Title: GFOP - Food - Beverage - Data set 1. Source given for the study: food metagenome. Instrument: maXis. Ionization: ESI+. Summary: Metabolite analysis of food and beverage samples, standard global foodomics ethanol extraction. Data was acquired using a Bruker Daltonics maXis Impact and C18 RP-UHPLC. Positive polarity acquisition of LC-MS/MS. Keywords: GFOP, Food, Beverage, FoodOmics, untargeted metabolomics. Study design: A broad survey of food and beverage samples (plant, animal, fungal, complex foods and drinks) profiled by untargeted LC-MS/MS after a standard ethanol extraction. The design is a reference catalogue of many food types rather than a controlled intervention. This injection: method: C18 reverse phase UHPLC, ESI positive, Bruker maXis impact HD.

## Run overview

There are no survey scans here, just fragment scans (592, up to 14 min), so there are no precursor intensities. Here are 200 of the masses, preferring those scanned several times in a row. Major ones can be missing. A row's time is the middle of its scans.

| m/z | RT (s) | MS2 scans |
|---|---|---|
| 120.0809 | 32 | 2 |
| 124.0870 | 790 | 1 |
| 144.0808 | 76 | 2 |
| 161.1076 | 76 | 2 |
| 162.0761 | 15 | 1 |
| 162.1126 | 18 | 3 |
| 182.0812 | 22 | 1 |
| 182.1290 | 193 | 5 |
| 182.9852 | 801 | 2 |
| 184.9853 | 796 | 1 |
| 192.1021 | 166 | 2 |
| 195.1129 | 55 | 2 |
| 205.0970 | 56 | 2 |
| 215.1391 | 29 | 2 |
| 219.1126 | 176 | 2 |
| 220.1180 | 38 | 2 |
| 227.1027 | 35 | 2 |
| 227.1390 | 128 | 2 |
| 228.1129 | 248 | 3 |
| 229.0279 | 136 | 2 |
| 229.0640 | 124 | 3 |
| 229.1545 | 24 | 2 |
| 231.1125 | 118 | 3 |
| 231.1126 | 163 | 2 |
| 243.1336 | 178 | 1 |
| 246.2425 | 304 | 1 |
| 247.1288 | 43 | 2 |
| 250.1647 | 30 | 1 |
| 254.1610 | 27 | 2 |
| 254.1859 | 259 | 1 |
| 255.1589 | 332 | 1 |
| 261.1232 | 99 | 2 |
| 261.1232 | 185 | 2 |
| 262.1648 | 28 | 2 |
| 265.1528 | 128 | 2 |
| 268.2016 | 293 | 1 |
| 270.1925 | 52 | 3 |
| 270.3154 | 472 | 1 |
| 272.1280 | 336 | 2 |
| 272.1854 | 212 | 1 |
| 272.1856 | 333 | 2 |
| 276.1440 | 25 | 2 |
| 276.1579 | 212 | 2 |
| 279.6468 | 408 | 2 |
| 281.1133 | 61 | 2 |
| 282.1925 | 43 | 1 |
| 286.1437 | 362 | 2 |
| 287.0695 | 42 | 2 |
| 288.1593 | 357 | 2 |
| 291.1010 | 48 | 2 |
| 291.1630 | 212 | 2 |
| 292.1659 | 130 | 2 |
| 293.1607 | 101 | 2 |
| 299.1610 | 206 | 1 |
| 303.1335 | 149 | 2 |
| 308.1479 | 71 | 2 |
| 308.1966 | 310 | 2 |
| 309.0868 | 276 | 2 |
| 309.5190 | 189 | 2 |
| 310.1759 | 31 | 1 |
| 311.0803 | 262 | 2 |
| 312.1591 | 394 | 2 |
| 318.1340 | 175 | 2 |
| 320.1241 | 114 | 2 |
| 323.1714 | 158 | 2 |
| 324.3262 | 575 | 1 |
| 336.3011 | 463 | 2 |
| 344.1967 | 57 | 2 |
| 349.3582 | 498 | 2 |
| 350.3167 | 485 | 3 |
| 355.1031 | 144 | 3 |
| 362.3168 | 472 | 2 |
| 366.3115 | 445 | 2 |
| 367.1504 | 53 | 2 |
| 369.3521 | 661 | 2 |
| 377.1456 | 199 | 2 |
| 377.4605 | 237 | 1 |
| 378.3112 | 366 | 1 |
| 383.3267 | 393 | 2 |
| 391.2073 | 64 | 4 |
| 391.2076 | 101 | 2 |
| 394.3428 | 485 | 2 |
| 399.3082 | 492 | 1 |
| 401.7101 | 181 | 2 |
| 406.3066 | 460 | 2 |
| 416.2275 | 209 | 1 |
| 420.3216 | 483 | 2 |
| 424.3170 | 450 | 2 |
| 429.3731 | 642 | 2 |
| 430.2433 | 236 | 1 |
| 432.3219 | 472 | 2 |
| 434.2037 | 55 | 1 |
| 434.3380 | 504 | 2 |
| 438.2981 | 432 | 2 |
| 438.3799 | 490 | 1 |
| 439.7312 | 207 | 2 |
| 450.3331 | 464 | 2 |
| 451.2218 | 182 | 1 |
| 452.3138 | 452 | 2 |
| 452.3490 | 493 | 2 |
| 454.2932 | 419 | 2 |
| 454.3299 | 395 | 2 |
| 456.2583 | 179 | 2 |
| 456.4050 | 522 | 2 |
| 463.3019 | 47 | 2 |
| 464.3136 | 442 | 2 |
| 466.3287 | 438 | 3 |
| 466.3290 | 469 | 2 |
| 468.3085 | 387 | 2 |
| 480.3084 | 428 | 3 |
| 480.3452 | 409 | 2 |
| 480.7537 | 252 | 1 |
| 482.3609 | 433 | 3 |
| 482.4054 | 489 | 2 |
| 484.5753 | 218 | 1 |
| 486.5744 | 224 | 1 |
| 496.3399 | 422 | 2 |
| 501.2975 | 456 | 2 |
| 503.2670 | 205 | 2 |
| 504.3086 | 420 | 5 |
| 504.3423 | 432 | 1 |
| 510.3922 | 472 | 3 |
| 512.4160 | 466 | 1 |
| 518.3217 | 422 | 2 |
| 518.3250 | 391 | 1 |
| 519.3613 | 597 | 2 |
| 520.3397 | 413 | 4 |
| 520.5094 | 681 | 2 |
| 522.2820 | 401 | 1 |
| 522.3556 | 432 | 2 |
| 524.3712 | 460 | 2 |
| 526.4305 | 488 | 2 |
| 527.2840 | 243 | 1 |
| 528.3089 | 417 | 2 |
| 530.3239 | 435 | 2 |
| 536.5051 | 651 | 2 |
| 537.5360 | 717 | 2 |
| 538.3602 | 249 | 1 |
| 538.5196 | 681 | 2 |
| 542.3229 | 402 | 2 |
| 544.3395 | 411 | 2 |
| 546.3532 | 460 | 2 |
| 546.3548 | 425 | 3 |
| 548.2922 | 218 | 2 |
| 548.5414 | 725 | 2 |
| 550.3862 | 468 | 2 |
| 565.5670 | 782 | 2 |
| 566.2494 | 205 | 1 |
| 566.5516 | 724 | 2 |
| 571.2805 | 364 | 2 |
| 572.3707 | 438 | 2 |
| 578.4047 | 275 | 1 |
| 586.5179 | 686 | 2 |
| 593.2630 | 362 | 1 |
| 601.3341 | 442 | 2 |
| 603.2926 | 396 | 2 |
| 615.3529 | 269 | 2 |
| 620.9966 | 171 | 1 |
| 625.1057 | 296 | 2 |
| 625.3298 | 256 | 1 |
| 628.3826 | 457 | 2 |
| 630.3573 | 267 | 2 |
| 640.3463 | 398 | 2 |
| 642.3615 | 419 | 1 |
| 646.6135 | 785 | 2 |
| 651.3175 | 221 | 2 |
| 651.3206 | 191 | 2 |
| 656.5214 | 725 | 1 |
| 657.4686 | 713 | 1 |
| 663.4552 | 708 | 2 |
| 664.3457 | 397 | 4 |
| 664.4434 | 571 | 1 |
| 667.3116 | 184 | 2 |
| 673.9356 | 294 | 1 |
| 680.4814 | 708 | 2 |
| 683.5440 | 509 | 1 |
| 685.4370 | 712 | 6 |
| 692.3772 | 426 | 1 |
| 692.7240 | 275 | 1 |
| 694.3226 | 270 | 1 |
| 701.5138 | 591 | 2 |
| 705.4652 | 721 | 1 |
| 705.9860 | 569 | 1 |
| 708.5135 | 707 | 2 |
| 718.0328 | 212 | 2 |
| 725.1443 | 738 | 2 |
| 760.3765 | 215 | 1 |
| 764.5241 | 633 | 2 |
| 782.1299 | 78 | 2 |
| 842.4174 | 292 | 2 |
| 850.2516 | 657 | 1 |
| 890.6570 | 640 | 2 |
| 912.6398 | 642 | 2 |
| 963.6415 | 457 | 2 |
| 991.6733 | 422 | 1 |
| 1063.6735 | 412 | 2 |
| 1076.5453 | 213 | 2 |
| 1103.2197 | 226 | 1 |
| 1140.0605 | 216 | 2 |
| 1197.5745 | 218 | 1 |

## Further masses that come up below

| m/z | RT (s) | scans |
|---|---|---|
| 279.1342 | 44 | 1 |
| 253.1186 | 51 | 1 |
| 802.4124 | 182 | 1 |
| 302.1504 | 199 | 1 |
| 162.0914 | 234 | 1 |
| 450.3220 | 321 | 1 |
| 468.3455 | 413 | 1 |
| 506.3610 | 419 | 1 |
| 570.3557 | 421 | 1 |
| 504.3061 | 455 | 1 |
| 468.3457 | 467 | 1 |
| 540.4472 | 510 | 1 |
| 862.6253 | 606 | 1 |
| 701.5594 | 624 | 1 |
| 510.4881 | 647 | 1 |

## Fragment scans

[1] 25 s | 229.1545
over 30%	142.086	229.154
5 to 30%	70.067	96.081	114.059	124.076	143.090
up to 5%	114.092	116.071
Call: Tentatively Tmap, CC(C(=O)N1CCCC1C(=O)[O-])[N+](C)(C)C (C11H21N2O3, [M]+). Confidence 0.69.
Candidates, with the chance of each: 0.69 Tmap, CC(C(=O)N1CCCC1C(=O)[O-])[N+](C)(C)C as [M]+; 0.03 C[N+](C)(C)CCC(=O)N1CCCC1C(=O)O as [M]+ (in silico); 0.28 other
Fragment ions: 96.081 C6H10N+; 124.076 C7H10NO+; 142.086 C7H12NO2+; 229.154 precursor

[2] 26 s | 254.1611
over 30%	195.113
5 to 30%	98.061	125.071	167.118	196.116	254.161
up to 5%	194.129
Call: Tentatively Verpacamide A, NC(N)=NCCCC1NC(=O)C2CCCN2C1=O or a related isomer (C11H19N5O2, [M+H]+). Confidence 0.68. Class: Carboxylic acids and derivatives.
Fragment ions: 98.061 C5H8NO+; 125.071 C6H9N2O+; 167.118 C9H15N2O+; 195.113 C10H15N2O2+; 254.161 precursor

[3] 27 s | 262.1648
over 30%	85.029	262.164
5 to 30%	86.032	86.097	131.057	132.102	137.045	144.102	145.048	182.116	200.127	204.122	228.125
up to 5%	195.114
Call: Fragments are those of a acylcarnitine. Mass fits CAR 5:0;O, C12H23NO5, as [M+H]+.
Fragment ions: 85.029 C4H5O2+; 86.097 C5H12N+; 132.102 C6H14NO2+; 137.045 C4H9O5+; 144.102 C7H14NO2+; 204.122 C9H18NO4+; 262.164 precursor

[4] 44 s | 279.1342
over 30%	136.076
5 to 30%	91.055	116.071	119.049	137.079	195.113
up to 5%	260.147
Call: [M+H]+ of C14H18N2O4; probably tyrosyl-proline, NC(Cc1ccc(O)cc1)C(=O)N1CCCC1C(=O)O or a near isomer. Confidence 0.76.
Fragment ions: 91.055 C7H7+; 116.071 C5H10NO2+; 119.049 C8H7O+; 136.076 C8H10NO+; 195.113 C10H15N2O2+

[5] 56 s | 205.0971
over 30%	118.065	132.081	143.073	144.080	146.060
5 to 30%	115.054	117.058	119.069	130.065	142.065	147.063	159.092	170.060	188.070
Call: Neutral formula C11H12N2O2 ([M+H]+); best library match Tryptophan, SMILES NC(Cc1c[nH]c2ccccc12)C(=O)O. (Organoheterocyclic compounds > Indoles and derivatives).
Fragment ions: 115.054 C9H7+; 118.065 C8H8N+ (*c1c[nH]c2ccccc12); 130.065 C9H8N+ indolylmethyl (quinolinium); 132.081 C9H10N+ (*Cc1c[nH]c2ccccc12); 142.065 C10H8N+; 143.073 C10H9N+•; 144.080 C10H10N+; 146.060 C9H8NO+; 159.092 C10H11N2+ tryptophan immonium; 170.060 C11H8NO+; 188.070 C11H10NO2+

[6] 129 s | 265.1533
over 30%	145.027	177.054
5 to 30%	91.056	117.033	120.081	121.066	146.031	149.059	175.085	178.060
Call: [M+H]+ of C14H20N2O3: Feruloylputrescine, COc1cc(C=CC(=O)NCCCCN)ccc1O. Confidence 0.94.
Candidates for C14H20N2O3 [M+H]+, with the chance of each: 0.94 Feruloylputrescine, COc1cc(C=CC(=O)NCCCCN)ccc1O; 0.06 other
Fragment ions: 117.033 C8H5O+; 120.081 C8H10N+; 121.066 C8H9O+; 149.059 C9H9O2+ (*C=Cc1ccc(O)c(OC)c1); 177.054 C10H9O3+ feruloyl acylium

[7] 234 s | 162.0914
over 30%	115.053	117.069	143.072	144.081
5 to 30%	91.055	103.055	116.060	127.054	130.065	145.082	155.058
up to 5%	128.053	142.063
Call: [M+H]+ of C10H11NO, probably Indole-3-ethanol, OCCc1c[nH]c2ccccc12. Confidence 0.77. Class: Indoles and derivatives.
Candidates for C10H11NO [M+H]+, with the chance of each: 0.77 Indole-3-ethanol, OCCc1c[nH]c2ccccc12; 0.23 other
Fragment ions: 91.055 C7H7+; 103.055 C8H7+; 117.069 C9H9+; 127.054 C10H7+; 130.065 C9H8N+ indolylmethyl (quinolinium); 144.081 C10H10N+

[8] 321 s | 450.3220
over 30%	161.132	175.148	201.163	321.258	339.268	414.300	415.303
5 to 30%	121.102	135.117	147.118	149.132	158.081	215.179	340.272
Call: Glycoursodeoxycholic acid, CC(CCC(=O)NCC(=O)O)C1CCC2C3C(O)CC4CC(O)CCC4(C)C3CCC12C or a close isomer (C26H43NO5, [M+H]+). Confidence 1.00. Class: Steroids and steroid derivatives.
Candidates for C26H43NO5 [M+H]+, with the chance of each: 0.42 Glycoursodeoxycholic acid, CC(CCC(=O)NCC(=O)O)C1CCC2C3C(O)CC4CC(O)CCC4(C)C3CCC12C; 0.03 glycodeoxycholic acid, CC(CCC(=O)NCC(=O)O)C1CCC2C3CCC4CC(O)CCC4(C)C3CC(O)C12C; 0.55 other
Fragment ions: 121.102 C9H13+; 135.117 C10H15+; 147.118 C11H15+; 149.132 C11H17+; 158.081 C7H12NO3+; 161.132 C12H17+; 175.148 C13H19+; 201.163 C15H21+; 215.179 C16H23+; 321.258 C24H33+; 339.268 C24H35O+; 414.300 C26H40NO3+

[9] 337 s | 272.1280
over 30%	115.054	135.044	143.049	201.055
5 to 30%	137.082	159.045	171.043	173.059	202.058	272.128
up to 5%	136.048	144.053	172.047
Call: Neutral formula C16H17NO3 ([M+H]+); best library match Piperyline, SMILES O=C(C=CC=Cc1ccc2c(c1)OCO2)N1CCCC1. (Organoheterocyclic compounds > Benzodioxoles).
Fragment ions: 115.054 C9H7+; 135.044 C8H7O2+; 143.049 C10H7O+; 159.045 C10H7O2+; 173.059 C11H9O2+ (*C=CC=Cc1ccc2c(c1)OCO2); 201.055 C12H9O3+ (*C(=O)C=CC=Cc1ccc2c(c1)OCO2); 272.128 precursor

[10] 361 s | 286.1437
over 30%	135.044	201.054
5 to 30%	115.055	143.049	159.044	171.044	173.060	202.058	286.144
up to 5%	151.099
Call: Level 2: Piperine | C17H19NO3 | [M+H]+ | O=C(C=CC=Cc1ccc2c(c1)OCO2)N1CCCCC1.
Fragment ions: 115.055 C9H7+; 135.044 C8H7O2+; 143.049 C10H7O+; 159.044 C10H7O2+; 171.044 C11H7O2+; 173.060 C11H9O2+ (*C=CC=Cc1ccc2c(c1)OCO2); 201.054 C12H9O3+ (*C(=O)C=CC=Cc1ccc2c(c1)OCO2); 286.144 precursor

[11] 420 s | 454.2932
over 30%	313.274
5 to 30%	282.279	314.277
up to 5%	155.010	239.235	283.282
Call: [M+H]+ of LPE 16:0, C21H44NO7P (rule-based lipid annotation).
Fragment ions: 282.279 C18H36NO+; 313.274 C19H37O3+

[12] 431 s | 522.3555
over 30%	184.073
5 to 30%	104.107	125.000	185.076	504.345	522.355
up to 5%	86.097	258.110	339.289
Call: Fragments are those of a lysophosphatidylcholine. Mass fits LPC 18:1, C26H52NO7P, as [M+H]+.
Fragment ions: 104.107 C5H14NO+; 125.000 C2H6O4P+; 184.073 C5H15NO4P+; 339.289 C21H39O3+; 504.345 C26H51NO6P+; 522.355 precursor

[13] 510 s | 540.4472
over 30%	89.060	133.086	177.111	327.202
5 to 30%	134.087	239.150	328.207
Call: Tentatively CCCCCCCCCCCCCCOCCOCCOCCOCCOCCOCCOCCO or a related isomer (C28H58O8, [M+NH4]+). Confidence 0.59. Class: Organooxygen compounds.
Fragment ions: 239.150 C10H23O6+; 327.202 C14H31O8+

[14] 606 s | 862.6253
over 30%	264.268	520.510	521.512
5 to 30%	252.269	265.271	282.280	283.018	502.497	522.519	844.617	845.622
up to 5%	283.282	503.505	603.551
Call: C46H87NO13, seen as [M+H]+: Hex2Cer 18:1;O2/16:0. (dihexosylceramide).
Fragment ions: 252.269 C17H34N+; 264.268 C18H34N+; 282.280 C18H36NO+; 502.497 C34H64NO+; 520.510 C34H66NO2+; 844.617 C46H86NO12+

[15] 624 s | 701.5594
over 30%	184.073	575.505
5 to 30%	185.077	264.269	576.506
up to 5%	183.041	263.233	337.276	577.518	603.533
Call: Level 3: SM 34:2;O2 | C39H77N2O6P | [M+H]+.
Fragment ions: 184.073 C5H15NO4P+; 263.233 C13H31N2O3+; 264.269 C18H34N+

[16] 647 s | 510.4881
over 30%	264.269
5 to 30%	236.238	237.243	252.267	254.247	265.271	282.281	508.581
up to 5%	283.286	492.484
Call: ceramide; Cer 18:1;O2/14:0; C32H63NO3; [M+H]+.
Fragment ions: 236.238 C16H30N+; 254.247 C16H32NO+; 264.269 C18H34N+

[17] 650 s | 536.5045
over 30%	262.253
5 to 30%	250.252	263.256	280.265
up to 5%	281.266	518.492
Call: Tentatively the lipid Cer 34:2;O2 (C34H65NO3, [M+H]+). Confidence 0.54.
Fragment ions: 262.253 C18H32N+; 280.265 C18H34NO+

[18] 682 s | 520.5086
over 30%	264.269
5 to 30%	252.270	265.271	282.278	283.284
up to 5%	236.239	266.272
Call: Fragments are those of a ceramide. Mass fits Cer 18:1;O2/16:0, C34H67NO3, as [M+H-H2O]+.
Fragment ions: 264.269 C18H34N+

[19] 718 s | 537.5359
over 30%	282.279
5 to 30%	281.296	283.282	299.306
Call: Tentatively N-[2-(hexadecanoylamino)ethyl]hexadecanamide, CCCCCCCCCCCCCCCC(=O)NCCNC(=O)CCCCCCCCCCCCCCC or a related isomer (C34H68N2O2, [M+H]+). Confidence 0.68. Class: Fatty Acyls.
Fragment ions: 281.296 C18H37N2+; 282.279 C18H36NO+; 299.306 C18H39N2O+

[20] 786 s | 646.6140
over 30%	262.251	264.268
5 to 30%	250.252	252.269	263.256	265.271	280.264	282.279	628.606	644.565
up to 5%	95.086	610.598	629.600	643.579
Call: [M+H]+ of Cer 18:1;O2/24:2, C42H79NO3 (rule-based lipid annotation). Double-bond positions are not determined.
Fragment ions: 95.086 C7H11+; 252.269 C17H34N+; 264.268 C18H34N+; 280.264 C18H34NO+; 282.279 C18H36NO+

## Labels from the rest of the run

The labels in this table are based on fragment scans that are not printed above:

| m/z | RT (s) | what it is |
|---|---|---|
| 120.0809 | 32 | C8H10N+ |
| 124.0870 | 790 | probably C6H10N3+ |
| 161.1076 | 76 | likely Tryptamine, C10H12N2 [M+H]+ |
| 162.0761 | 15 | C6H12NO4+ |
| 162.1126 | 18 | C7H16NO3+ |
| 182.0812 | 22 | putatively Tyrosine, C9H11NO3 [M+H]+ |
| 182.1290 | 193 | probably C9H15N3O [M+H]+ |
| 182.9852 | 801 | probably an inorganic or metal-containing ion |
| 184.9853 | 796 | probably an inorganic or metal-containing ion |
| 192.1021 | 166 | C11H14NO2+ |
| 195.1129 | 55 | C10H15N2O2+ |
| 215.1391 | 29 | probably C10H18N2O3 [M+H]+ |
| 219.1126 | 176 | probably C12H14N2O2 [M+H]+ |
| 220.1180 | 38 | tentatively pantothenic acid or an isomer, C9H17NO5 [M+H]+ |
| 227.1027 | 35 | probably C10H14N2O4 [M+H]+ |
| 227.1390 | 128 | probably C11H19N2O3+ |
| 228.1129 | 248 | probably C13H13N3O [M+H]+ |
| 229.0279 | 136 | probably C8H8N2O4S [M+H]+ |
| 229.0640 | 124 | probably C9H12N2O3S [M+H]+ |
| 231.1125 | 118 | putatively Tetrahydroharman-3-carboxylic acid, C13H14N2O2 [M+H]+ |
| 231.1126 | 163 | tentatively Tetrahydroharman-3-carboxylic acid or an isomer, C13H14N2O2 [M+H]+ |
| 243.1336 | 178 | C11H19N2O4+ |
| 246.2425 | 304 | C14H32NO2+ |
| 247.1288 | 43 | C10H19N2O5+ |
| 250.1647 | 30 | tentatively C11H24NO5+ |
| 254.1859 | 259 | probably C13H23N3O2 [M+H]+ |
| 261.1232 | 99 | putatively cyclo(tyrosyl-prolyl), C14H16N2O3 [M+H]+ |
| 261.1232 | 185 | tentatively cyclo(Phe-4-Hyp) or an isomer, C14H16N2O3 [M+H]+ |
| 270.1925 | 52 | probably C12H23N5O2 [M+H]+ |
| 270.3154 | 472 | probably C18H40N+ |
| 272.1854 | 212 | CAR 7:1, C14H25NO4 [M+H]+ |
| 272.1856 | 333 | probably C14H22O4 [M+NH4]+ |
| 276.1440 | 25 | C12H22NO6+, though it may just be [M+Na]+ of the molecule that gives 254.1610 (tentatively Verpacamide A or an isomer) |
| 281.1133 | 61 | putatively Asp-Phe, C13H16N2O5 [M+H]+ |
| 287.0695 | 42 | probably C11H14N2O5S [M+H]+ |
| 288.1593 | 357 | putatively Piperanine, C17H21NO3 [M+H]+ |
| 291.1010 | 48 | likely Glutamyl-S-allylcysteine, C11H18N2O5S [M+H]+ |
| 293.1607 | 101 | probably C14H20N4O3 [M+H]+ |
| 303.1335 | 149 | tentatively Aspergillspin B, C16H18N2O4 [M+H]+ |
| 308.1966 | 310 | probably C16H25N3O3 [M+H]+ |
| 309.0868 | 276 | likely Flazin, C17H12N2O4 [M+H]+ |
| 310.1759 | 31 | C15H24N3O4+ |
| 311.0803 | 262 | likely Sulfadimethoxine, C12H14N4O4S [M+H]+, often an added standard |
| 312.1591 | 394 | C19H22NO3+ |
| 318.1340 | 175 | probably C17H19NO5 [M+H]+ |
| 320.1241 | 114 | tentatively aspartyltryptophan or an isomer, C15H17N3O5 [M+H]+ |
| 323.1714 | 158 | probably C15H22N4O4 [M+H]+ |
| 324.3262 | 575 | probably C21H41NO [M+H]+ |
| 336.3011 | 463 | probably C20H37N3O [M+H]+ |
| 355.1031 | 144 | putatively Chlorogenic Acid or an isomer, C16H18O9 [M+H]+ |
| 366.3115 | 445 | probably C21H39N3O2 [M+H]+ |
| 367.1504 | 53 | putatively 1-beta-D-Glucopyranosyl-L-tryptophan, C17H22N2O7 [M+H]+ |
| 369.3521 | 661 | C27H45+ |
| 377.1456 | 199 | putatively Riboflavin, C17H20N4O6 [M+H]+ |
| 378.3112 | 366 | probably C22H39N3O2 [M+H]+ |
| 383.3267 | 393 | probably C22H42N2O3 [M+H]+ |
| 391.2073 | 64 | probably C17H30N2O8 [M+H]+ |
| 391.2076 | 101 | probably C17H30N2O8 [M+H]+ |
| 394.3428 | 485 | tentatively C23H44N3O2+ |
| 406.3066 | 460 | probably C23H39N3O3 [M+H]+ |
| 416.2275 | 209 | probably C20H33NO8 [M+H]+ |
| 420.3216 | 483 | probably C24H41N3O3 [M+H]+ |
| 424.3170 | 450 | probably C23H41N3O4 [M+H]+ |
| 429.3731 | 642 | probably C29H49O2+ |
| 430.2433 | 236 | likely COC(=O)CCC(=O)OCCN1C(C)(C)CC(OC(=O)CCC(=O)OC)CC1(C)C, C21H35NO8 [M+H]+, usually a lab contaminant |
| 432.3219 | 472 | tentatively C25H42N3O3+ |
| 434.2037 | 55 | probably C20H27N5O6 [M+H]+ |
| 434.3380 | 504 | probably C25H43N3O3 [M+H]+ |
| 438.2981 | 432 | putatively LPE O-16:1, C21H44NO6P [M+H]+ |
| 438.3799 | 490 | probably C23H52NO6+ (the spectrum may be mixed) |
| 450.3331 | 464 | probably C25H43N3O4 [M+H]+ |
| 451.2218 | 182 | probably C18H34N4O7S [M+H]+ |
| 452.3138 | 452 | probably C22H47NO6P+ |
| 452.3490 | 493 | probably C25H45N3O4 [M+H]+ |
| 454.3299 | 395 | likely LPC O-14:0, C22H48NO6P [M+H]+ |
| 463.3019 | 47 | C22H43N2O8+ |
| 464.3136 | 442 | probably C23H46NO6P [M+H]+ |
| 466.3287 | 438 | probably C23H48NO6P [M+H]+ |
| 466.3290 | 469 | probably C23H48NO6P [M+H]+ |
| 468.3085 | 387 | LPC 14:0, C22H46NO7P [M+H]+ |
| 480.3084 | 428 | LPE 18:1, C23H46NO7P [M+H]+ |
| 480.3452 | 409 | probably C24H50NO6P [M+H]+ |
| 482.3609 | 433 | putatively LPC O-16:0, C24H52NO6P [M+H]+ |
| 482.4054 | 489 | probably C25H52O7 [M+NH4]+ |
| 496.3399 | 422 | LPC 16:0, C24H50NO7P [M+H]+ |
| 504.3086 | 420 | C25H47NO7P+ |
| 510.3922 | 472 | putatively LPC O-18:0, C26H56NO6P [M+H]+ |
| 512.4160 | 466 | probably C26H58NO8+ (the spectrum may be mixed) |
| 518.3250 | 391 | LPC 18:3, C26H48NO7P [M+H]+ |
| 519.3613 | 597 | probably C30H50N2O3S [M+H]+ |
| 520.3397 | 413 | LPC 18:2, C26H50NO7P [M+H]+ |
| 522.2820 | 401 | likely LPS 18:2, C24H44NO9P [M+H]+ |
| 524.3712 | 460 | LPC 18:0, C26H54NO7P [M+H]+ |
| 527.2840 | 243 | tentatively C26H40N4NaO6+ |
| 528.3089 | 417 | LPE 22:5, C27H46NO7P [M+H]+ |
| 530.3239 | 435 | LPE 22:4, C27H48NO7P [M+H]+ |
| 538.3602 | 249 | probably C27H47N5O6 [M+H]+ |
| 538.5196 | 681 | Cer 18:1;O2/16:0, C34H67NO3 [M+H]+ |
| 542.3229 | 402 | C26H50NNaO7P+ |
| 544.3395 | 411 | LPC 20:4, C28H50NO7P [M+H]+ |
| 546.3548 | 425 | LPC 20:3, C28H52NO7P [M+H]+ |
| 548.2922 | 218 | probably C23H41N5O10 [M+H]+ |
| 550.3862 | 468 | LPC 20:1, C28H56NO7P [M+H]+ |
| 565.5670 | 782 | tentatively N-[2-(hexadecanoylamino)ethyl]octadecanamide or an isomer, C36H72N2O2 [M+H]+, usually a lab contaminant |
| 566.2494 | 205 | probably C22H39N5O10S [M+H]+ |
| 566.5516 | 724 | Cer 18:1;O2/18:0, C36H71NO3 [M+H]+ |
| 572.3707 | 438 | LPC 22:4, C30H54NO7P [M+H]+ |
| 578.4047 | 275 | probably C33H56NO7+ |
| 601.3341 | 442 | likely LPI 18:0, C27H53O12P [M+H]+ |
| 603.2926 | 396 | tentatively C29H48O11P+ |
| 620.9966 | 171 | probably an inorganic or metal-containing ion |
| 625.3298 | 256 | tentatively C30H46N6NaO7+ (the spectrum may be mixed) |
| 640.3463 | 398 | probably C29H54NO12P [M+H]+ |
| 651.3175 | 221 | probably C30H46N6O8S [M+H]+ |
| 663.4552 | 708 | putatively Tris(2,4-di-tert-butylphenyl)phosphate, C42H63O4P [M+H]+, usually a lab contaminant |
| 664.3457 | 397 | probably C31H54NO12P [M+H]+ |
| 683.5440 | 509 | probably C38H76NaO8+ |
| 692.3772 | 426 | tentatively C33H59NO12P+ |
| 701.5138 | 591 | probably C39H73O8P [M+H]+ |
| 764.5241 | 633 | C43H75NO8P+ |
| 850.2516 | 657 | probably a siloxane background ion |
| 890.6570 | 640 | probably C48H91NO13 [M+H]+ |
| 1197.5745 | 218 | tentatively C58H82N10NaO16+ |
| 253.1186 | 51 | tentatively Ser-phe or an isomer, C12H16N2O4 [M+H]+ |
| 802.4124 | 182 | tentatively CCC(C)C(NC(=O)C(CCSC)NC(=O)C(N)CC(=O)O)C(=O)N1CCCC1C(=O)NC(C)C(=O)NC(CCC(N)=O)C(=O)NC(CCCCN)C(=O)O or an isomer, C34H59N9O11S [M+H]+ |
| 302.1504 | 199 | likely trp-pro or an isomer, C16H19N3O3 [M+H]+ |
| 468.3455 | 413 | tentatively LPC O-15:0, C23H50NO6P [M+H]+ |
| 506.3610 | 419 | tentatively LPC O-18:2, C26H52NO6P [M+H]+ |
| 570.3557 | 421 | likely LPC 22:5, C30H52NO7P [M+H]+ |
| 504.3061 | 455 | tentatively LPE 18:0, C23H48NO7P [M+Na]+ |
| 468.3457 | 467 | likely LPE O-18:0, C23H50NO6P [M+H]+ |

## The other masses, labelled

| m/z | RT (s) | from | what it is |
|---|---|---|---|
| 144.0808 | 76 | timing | probably [M+H-NH3]+ of the molecule that gives 161.1076 (likely Tryptamine) |
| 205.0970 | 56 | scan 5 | putatively Tryptophan, C11H12N2O2 [M+H]+ |
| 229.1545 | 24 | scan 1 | tentatively Tmap, C11H21N2O3 [M]+ |
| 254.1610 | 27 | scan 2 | tentatively Verpacamide A or an isomer, C11H19N5O2 [M+H]+ |
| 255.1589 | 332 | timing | probably [M+H]+ of the molecule that gives 272.1856 (C14H22O4) |
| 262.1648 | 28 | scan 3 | CAR 5:0;O, C12H23NO5 [M+H]+ |
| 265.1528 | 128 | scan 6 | Feruloylputrescine, C14H20N2O3 [M+H]+ |
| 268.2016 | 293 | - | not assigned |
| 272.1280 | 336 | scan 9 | putatively Piperyline, C16H17NO3 [M+H]+ |
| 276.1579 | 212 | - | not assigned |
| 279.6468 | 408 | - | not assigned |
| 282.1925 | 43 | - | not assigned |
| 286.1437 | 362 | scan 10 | putatively Piperine, C17H19NO3 [M+H]+ |
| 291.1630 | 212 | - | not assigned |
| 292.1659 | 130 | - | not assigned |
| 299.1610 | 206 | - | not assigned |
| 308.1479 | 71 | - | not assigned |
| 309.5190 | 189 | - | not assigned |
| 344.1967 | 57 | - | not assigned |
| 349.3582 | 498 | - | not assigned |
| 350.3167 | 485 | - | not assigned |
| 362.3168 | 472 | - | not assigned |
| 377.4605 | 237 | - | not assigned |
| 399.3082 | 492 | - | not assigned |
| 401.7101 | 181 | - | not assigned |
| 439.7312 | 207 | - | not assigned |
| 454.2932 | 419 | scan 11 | LPE 16:0, C21H44NO7P [M+H]+ |
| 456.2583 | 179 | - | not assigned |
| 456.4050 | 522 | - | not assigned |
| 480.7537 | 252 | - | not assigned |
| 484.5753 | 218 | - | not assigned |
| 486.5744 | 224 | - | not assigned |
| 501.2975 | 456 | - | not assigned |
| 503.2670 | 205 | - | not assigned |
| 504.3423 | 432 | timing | probably [M+Na]+ of the molecule that gives 482.3609 (putatively LPC O-16:0) |
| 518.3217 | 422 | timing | probably [M+Na]+ of the molecule that gives 496.3399 (LPC 16:0) |
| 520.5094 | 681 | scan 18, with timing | probably [M+H-H2O]+ of the molecule that gives 538.5196 (Cer 18:1;O2/16:0) |
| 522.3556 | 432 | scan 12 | LPC 18:1, C26H52NO7P [M+H]+ |
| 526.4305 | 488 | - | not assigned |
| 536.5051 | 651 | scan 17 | tentatively Cer 34:2;O2, C34H65NO3 [M+H]+ |
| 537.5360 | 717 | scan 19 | tentatively N-[2-(hexadecanoylamino)ethyl]hexadecanamide or an isomer, C34H68N2O2 [M+H]+, usually a lab contaminant |
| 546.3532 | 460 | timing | probably [M+Na]+ of the molecule that gives 524.3712 (LPC 18:0) |
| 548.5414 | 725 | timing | probably [M+H-H2O]+ of the molecule that gives 566.5516 (Cer 18:1;O2/18:0) |
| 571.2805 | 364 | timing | probably [2M+H]+ of the molecule that gives 286.1437 (putatively Piperine) |
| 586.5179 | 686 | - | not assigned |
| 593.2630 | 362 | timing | probably [2M+Na]+ of the molecule that gives 286.1437 (putatively Piperine) |
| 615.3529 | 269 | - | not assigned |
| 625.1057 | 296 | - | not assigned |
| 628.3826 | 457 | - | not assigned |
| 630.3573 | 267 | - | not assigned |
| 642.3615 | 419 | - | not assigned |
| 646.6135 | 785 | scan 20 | Cer 18:1;O2/24:2, C42H79NO3 [M+H]+ |
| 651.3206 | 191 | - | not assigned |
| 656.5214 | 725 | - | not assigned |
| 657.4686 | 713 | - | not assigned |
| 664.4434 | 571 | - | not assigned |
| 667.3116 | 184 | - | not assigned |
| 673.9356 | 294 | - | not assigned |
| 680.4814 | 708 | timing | probably [M+NH4]+ of the molecule that gives 663.4552 (putatively Tris(2,4-di-tert-butylphenyl)phosphate), usually a lab contaminant |
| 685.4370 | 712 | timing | probably [M+Na]+ of the molecule that gives 663.4552 (putatively Tris(2,4-di-tert-butylphenyl)phosphate), usually a lab contaminant |
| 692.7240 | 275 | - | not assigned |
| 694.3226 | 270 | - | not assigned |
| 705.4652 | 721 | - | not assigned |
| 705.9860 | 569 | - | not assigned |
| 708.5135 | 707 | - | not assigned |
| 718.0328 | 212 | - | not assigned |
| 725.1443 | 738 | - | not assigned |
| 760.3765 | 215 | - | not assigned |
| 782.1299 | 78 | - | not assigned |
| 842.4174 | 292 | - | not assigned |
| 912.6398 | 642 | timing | probably [M+Na]+ of the molecule that gives 890.6570 (C48H91NO13) |
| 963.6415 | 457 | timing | probably [2M+H]+ of the molecule that gives 504.3061 (tentatively LPE 18:0) |
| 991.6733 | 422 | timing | probably [2M+H]+ of the molecule that gives 496.3399 (LPC 16:0) |
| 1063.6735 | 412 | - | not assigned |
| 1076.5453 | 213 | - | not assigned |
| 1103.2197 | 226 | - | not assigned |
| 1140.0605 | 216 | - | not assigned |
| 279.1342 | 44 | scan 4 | likely tyrosyl-proline or an isomer, C14H18N2O4 [M+H]+ |
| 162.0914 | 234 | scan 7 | likely Indole-3-ethanol, C10H11NO [M+H]+ |
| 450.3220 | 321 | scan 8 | Glycoursodeoxycholic acid or an isomer, C26H43NO5 [M+H]+ |
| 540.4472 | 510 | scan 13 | tentatively CCCCCCCCCCCCCCOCCOCCOCCOCCOCCOCCOCCO or an isomer, C28H58O8 [M+NH4]+, usually a lab contaminant |
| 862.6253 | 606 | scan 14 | putatively Hex2Cer 18:1;O2/16:0, C46H87NO13 [M+H]+ |
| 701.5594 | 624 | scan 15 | SM 34:2;O2, C39H77N2O6P [M+H]+ |
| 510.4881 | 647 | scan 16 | Cer 18:1;O2/14:0, C32H63NO3 [M+H]+ |

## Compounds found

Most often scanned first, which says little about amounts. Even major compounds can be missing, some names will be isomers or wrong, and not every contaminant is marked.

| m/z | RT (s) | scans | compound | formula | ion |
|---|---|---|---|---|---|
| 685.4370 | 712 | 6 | putatively Tris(2,4-di-tert-butylphenyl)phosphate, usually a lab contaminant | C42H63O4P | probably [M+Na]+ |
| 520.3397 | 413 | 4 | LPC 18:2 | C26H50NO7P | [M+H]+ |
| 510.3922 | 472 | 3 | putatively LPC O-18:0 | C26H56NO6P | [M+H]+ |
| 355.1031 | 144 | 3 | putatively Chlorogenic Acid or an isomer | C16H18O9 | [M+H]+ |
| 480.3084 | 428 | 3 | LPE 18:1 | C23H46NO7P | [M+H]+ |
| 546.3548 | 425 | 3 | LPC 20:3 | C28H52NO7P | [M+H]+ |
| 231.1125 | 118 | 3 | putatively Tetrahydroharman-3-carboxylic acid | C13H14N2O2 | [M+H]+ |
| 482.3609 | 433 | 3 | putatively LPC O-16:0 | C24H52NO6P | [M+H]+ |
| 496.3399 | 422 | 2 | LPC 16:0 | C24H50NO7P | [M+H]+ |
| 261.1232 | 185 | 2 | tentatively cyclo(Phe-4-Hyp) or an isomer | C14H16N2O3 | [M+H]+ |
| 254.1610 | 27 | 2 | tentatively Verpacamide A or an isomer | C11H19N5O2 | [M+H]+ |
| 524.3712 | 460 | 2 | LPC 18:0 | C26H54NO7P | [M+H]+ |
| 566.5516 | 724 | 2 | Cer 18:1;O2/18:0 | C36H71NO3 | [M+H]+ |
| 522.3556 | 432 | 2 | LPC 18:1 | C26H52NO7P | [M+H]+ |
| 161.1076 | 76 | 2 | likely Tryptamine | C10H12N2 | [M+H]+ |
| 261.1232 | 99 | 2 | putatively cyclo(tyrosyl-prolyl) | C14H16N2O3 | [M+H]+ |
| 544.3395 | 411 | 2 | LPC 20:4 | C28H50NO7P | [M+H]+ |
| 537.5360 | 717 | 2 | tentatively N-[2-(hexadecanoylamino)ethyl]hexadecanamide or an isomer, usually a lab contaminant | C34H68N2O2 | [M+H]+ |
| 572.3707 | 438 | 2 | LPC 22:4 | C30H54NO7P | [M+H]+ |
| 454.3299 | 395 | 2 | likely LPC O-14:0 | C22H48NO6P | [M+H]+ |
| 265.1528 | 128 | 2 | Feruloylputrescine | C14H20N2O3 | [M+H]+ |
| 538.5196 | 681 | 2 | Cer 18:1;O2/16:0 | C34H67NO3 | [M+H]+ |
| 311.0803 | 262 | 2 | likely Sulfadimethoxine, often an added standard | C12H14N4O4S | [M+H]+ |
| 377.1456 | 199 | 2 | putatively Riboflavin | C17H20N4O6 | [M+H]+ |
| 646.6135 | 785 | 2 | Cer 18:1;O2/24:2 | C42H79NO3 | [M+H]+ |
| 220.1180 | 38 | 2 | tentatively pantothenic acid or an isomer | C9H17NO5 | [M+H]+ |
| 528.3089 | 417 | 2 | LPE 22:5 | C27H46NO7P | [M+H]+ |
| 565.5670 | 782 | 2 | tentatively N-[2-(hexadecanoylamino)ethyl]octadecanamide or an isomer, usually a lab contaminant | C36H72N2O2 | [M+H]+ |
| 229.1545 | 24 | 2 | tentatively Tmap | C11H21N2O3 | [M]+ |
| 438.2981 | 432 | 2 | putatively LPE O-16:1 | C21H44NO6P | [M+H]+ |
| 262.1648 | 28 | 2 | CAR 5:0;O | C12H23NO5 | [M+H]+ |
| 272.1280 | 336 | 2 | putatively Piperyline | C16H17NO3 | [M+H]+ |
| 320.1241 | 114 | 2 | tentatively aspartyltryptophan or an isomer | C15H17N3O5 | [M+H]+ |
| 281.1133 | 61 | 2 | putatively Asp-Phe | C13H16N2O5 | [M+H]+ |
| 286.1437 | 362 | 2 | putatively Piperine | C17H19NO3 | [M+H]+ |
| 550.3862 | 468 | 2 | LPC 20:1 | C28H56NO7P | [M+H]+ |
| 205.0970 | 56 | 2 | putatively Tryptophan | C11H12N2O2 | [M+H]+ |
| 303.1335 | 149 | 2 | tentatively Aspergillspin B | C16H18N2O4 | [M+H]+ |
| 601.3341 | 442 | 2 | likely LPI 18:0 | C27H53O12P | [M+H]+ |
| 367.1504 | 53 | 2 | putatively 1-beta-D-Glucopyranosyl-L-tryptophan | C17H22N2O7 | [M+H]+ |
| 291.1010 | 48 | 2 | likely Glutamyl-S-allylcysteine | C11H18N2O5S | [M+H]+ |
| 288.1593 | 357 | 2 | putatively Piperanine | C17H21NO3 | [M+H]+ |
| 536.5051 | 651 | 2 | tentatively Cer 34:2;O2 | C34H65NO3 | [M+H]+ |
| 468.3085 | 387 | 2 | LPC 14:0 | C22H46NO7P | [M+H]+ |
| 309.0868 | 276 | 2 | likely Flazin | C17H12N2O4 | [M+H]+ |
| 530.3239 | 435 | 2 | LPE 22:4 | C27H48NO7P | [M+H]+ |
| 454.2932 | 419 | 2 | LPE 16:0 | C21H44NO7P | [M+H]+ |
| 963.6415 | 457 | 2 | tentatively LPE 18:0 | C23H48NO7P | probably [2M+H]+ |
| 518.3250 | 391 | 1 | LPC 18:3 | C26H48NO7P | [M+H]+ |
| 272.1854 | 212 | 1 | CAR 7:1 | C14H25NO4 | [M+H]+ |
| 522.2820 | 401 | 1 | likely LPS 18:2 | C24H44NO9P | [M+H]+ |
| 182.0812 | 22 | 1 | putatively Tyrosine | C9H11NO3 | [M+H]+ |
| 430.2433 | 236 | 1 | likely COC(=O)CCC(=O)OCCN1C(C)(C)CC(OC(=O)CCC(=O)OC)CC1(C)C, usually a lab contaminant | C21H35NO8 | [M+H]+ |
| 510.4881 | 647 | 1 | Cer 18:1;O2/14:0 | C32H63NO3 | [M+H]+ |
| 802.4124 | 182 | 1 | tentatively CCC(C)C(NC(=O)C(CCSC)NC(=O)C(N)CC(=O)O)C(=O)N1CCCC1C(=O)NC(C)C(=O)NC(CCC(N)=O)C(=O)NC(CCCCN)C(=O)O or an isomer | C34H59N9O11S | [M+H]+ |
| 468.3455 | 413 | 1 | tentatively LPC O-15:0 | C23H50NO6P | [M+H]+ |
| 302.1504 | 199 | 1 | likely trp-pro or an isomer | C16H19N3O3 | [M+H]+ |
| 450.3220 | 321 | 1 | Glycoursodeoxycholic acid or an isomer | C26H43NO5 | [M+H]+ |
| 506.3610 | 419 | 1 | tentatively LPC O-18:2 | C26H52NO6P | [M+H]+ |
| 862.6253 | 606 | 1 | putatively Hex2Cer 18:1;O2/16:0 | C46H87NO13 | [M+H]+ |
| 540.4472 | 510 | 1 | tentatively CCCCCCCCCCCCCCOCCOCCOCCOCCOCCOCCOCCO or an isomer, usually a lab contaminant | C28H58O8 | [M+NH4]+ |
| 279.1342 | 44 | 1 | likely tyrosyl-proline or an isomer | C14H18N2O4 | [M+H]+ |
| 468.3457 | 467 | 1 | likely LPE O-18:0 | C23H50NO6P | [M+H]+ |
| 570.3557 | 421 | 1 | likely LPC 22:5 | C30H52NO7P | [M+H]+ |
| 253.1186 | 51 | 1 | tentatively Ser-phe or an isomer | C12H16N2O4 | [M+H]+ |
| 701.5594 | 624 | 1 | SM 34:2;O2 | C39H77N2O6P | [M+H]+ |
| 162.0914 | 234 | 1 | likely Indole-3-ethanol | C10H11NO | [M+H]+ |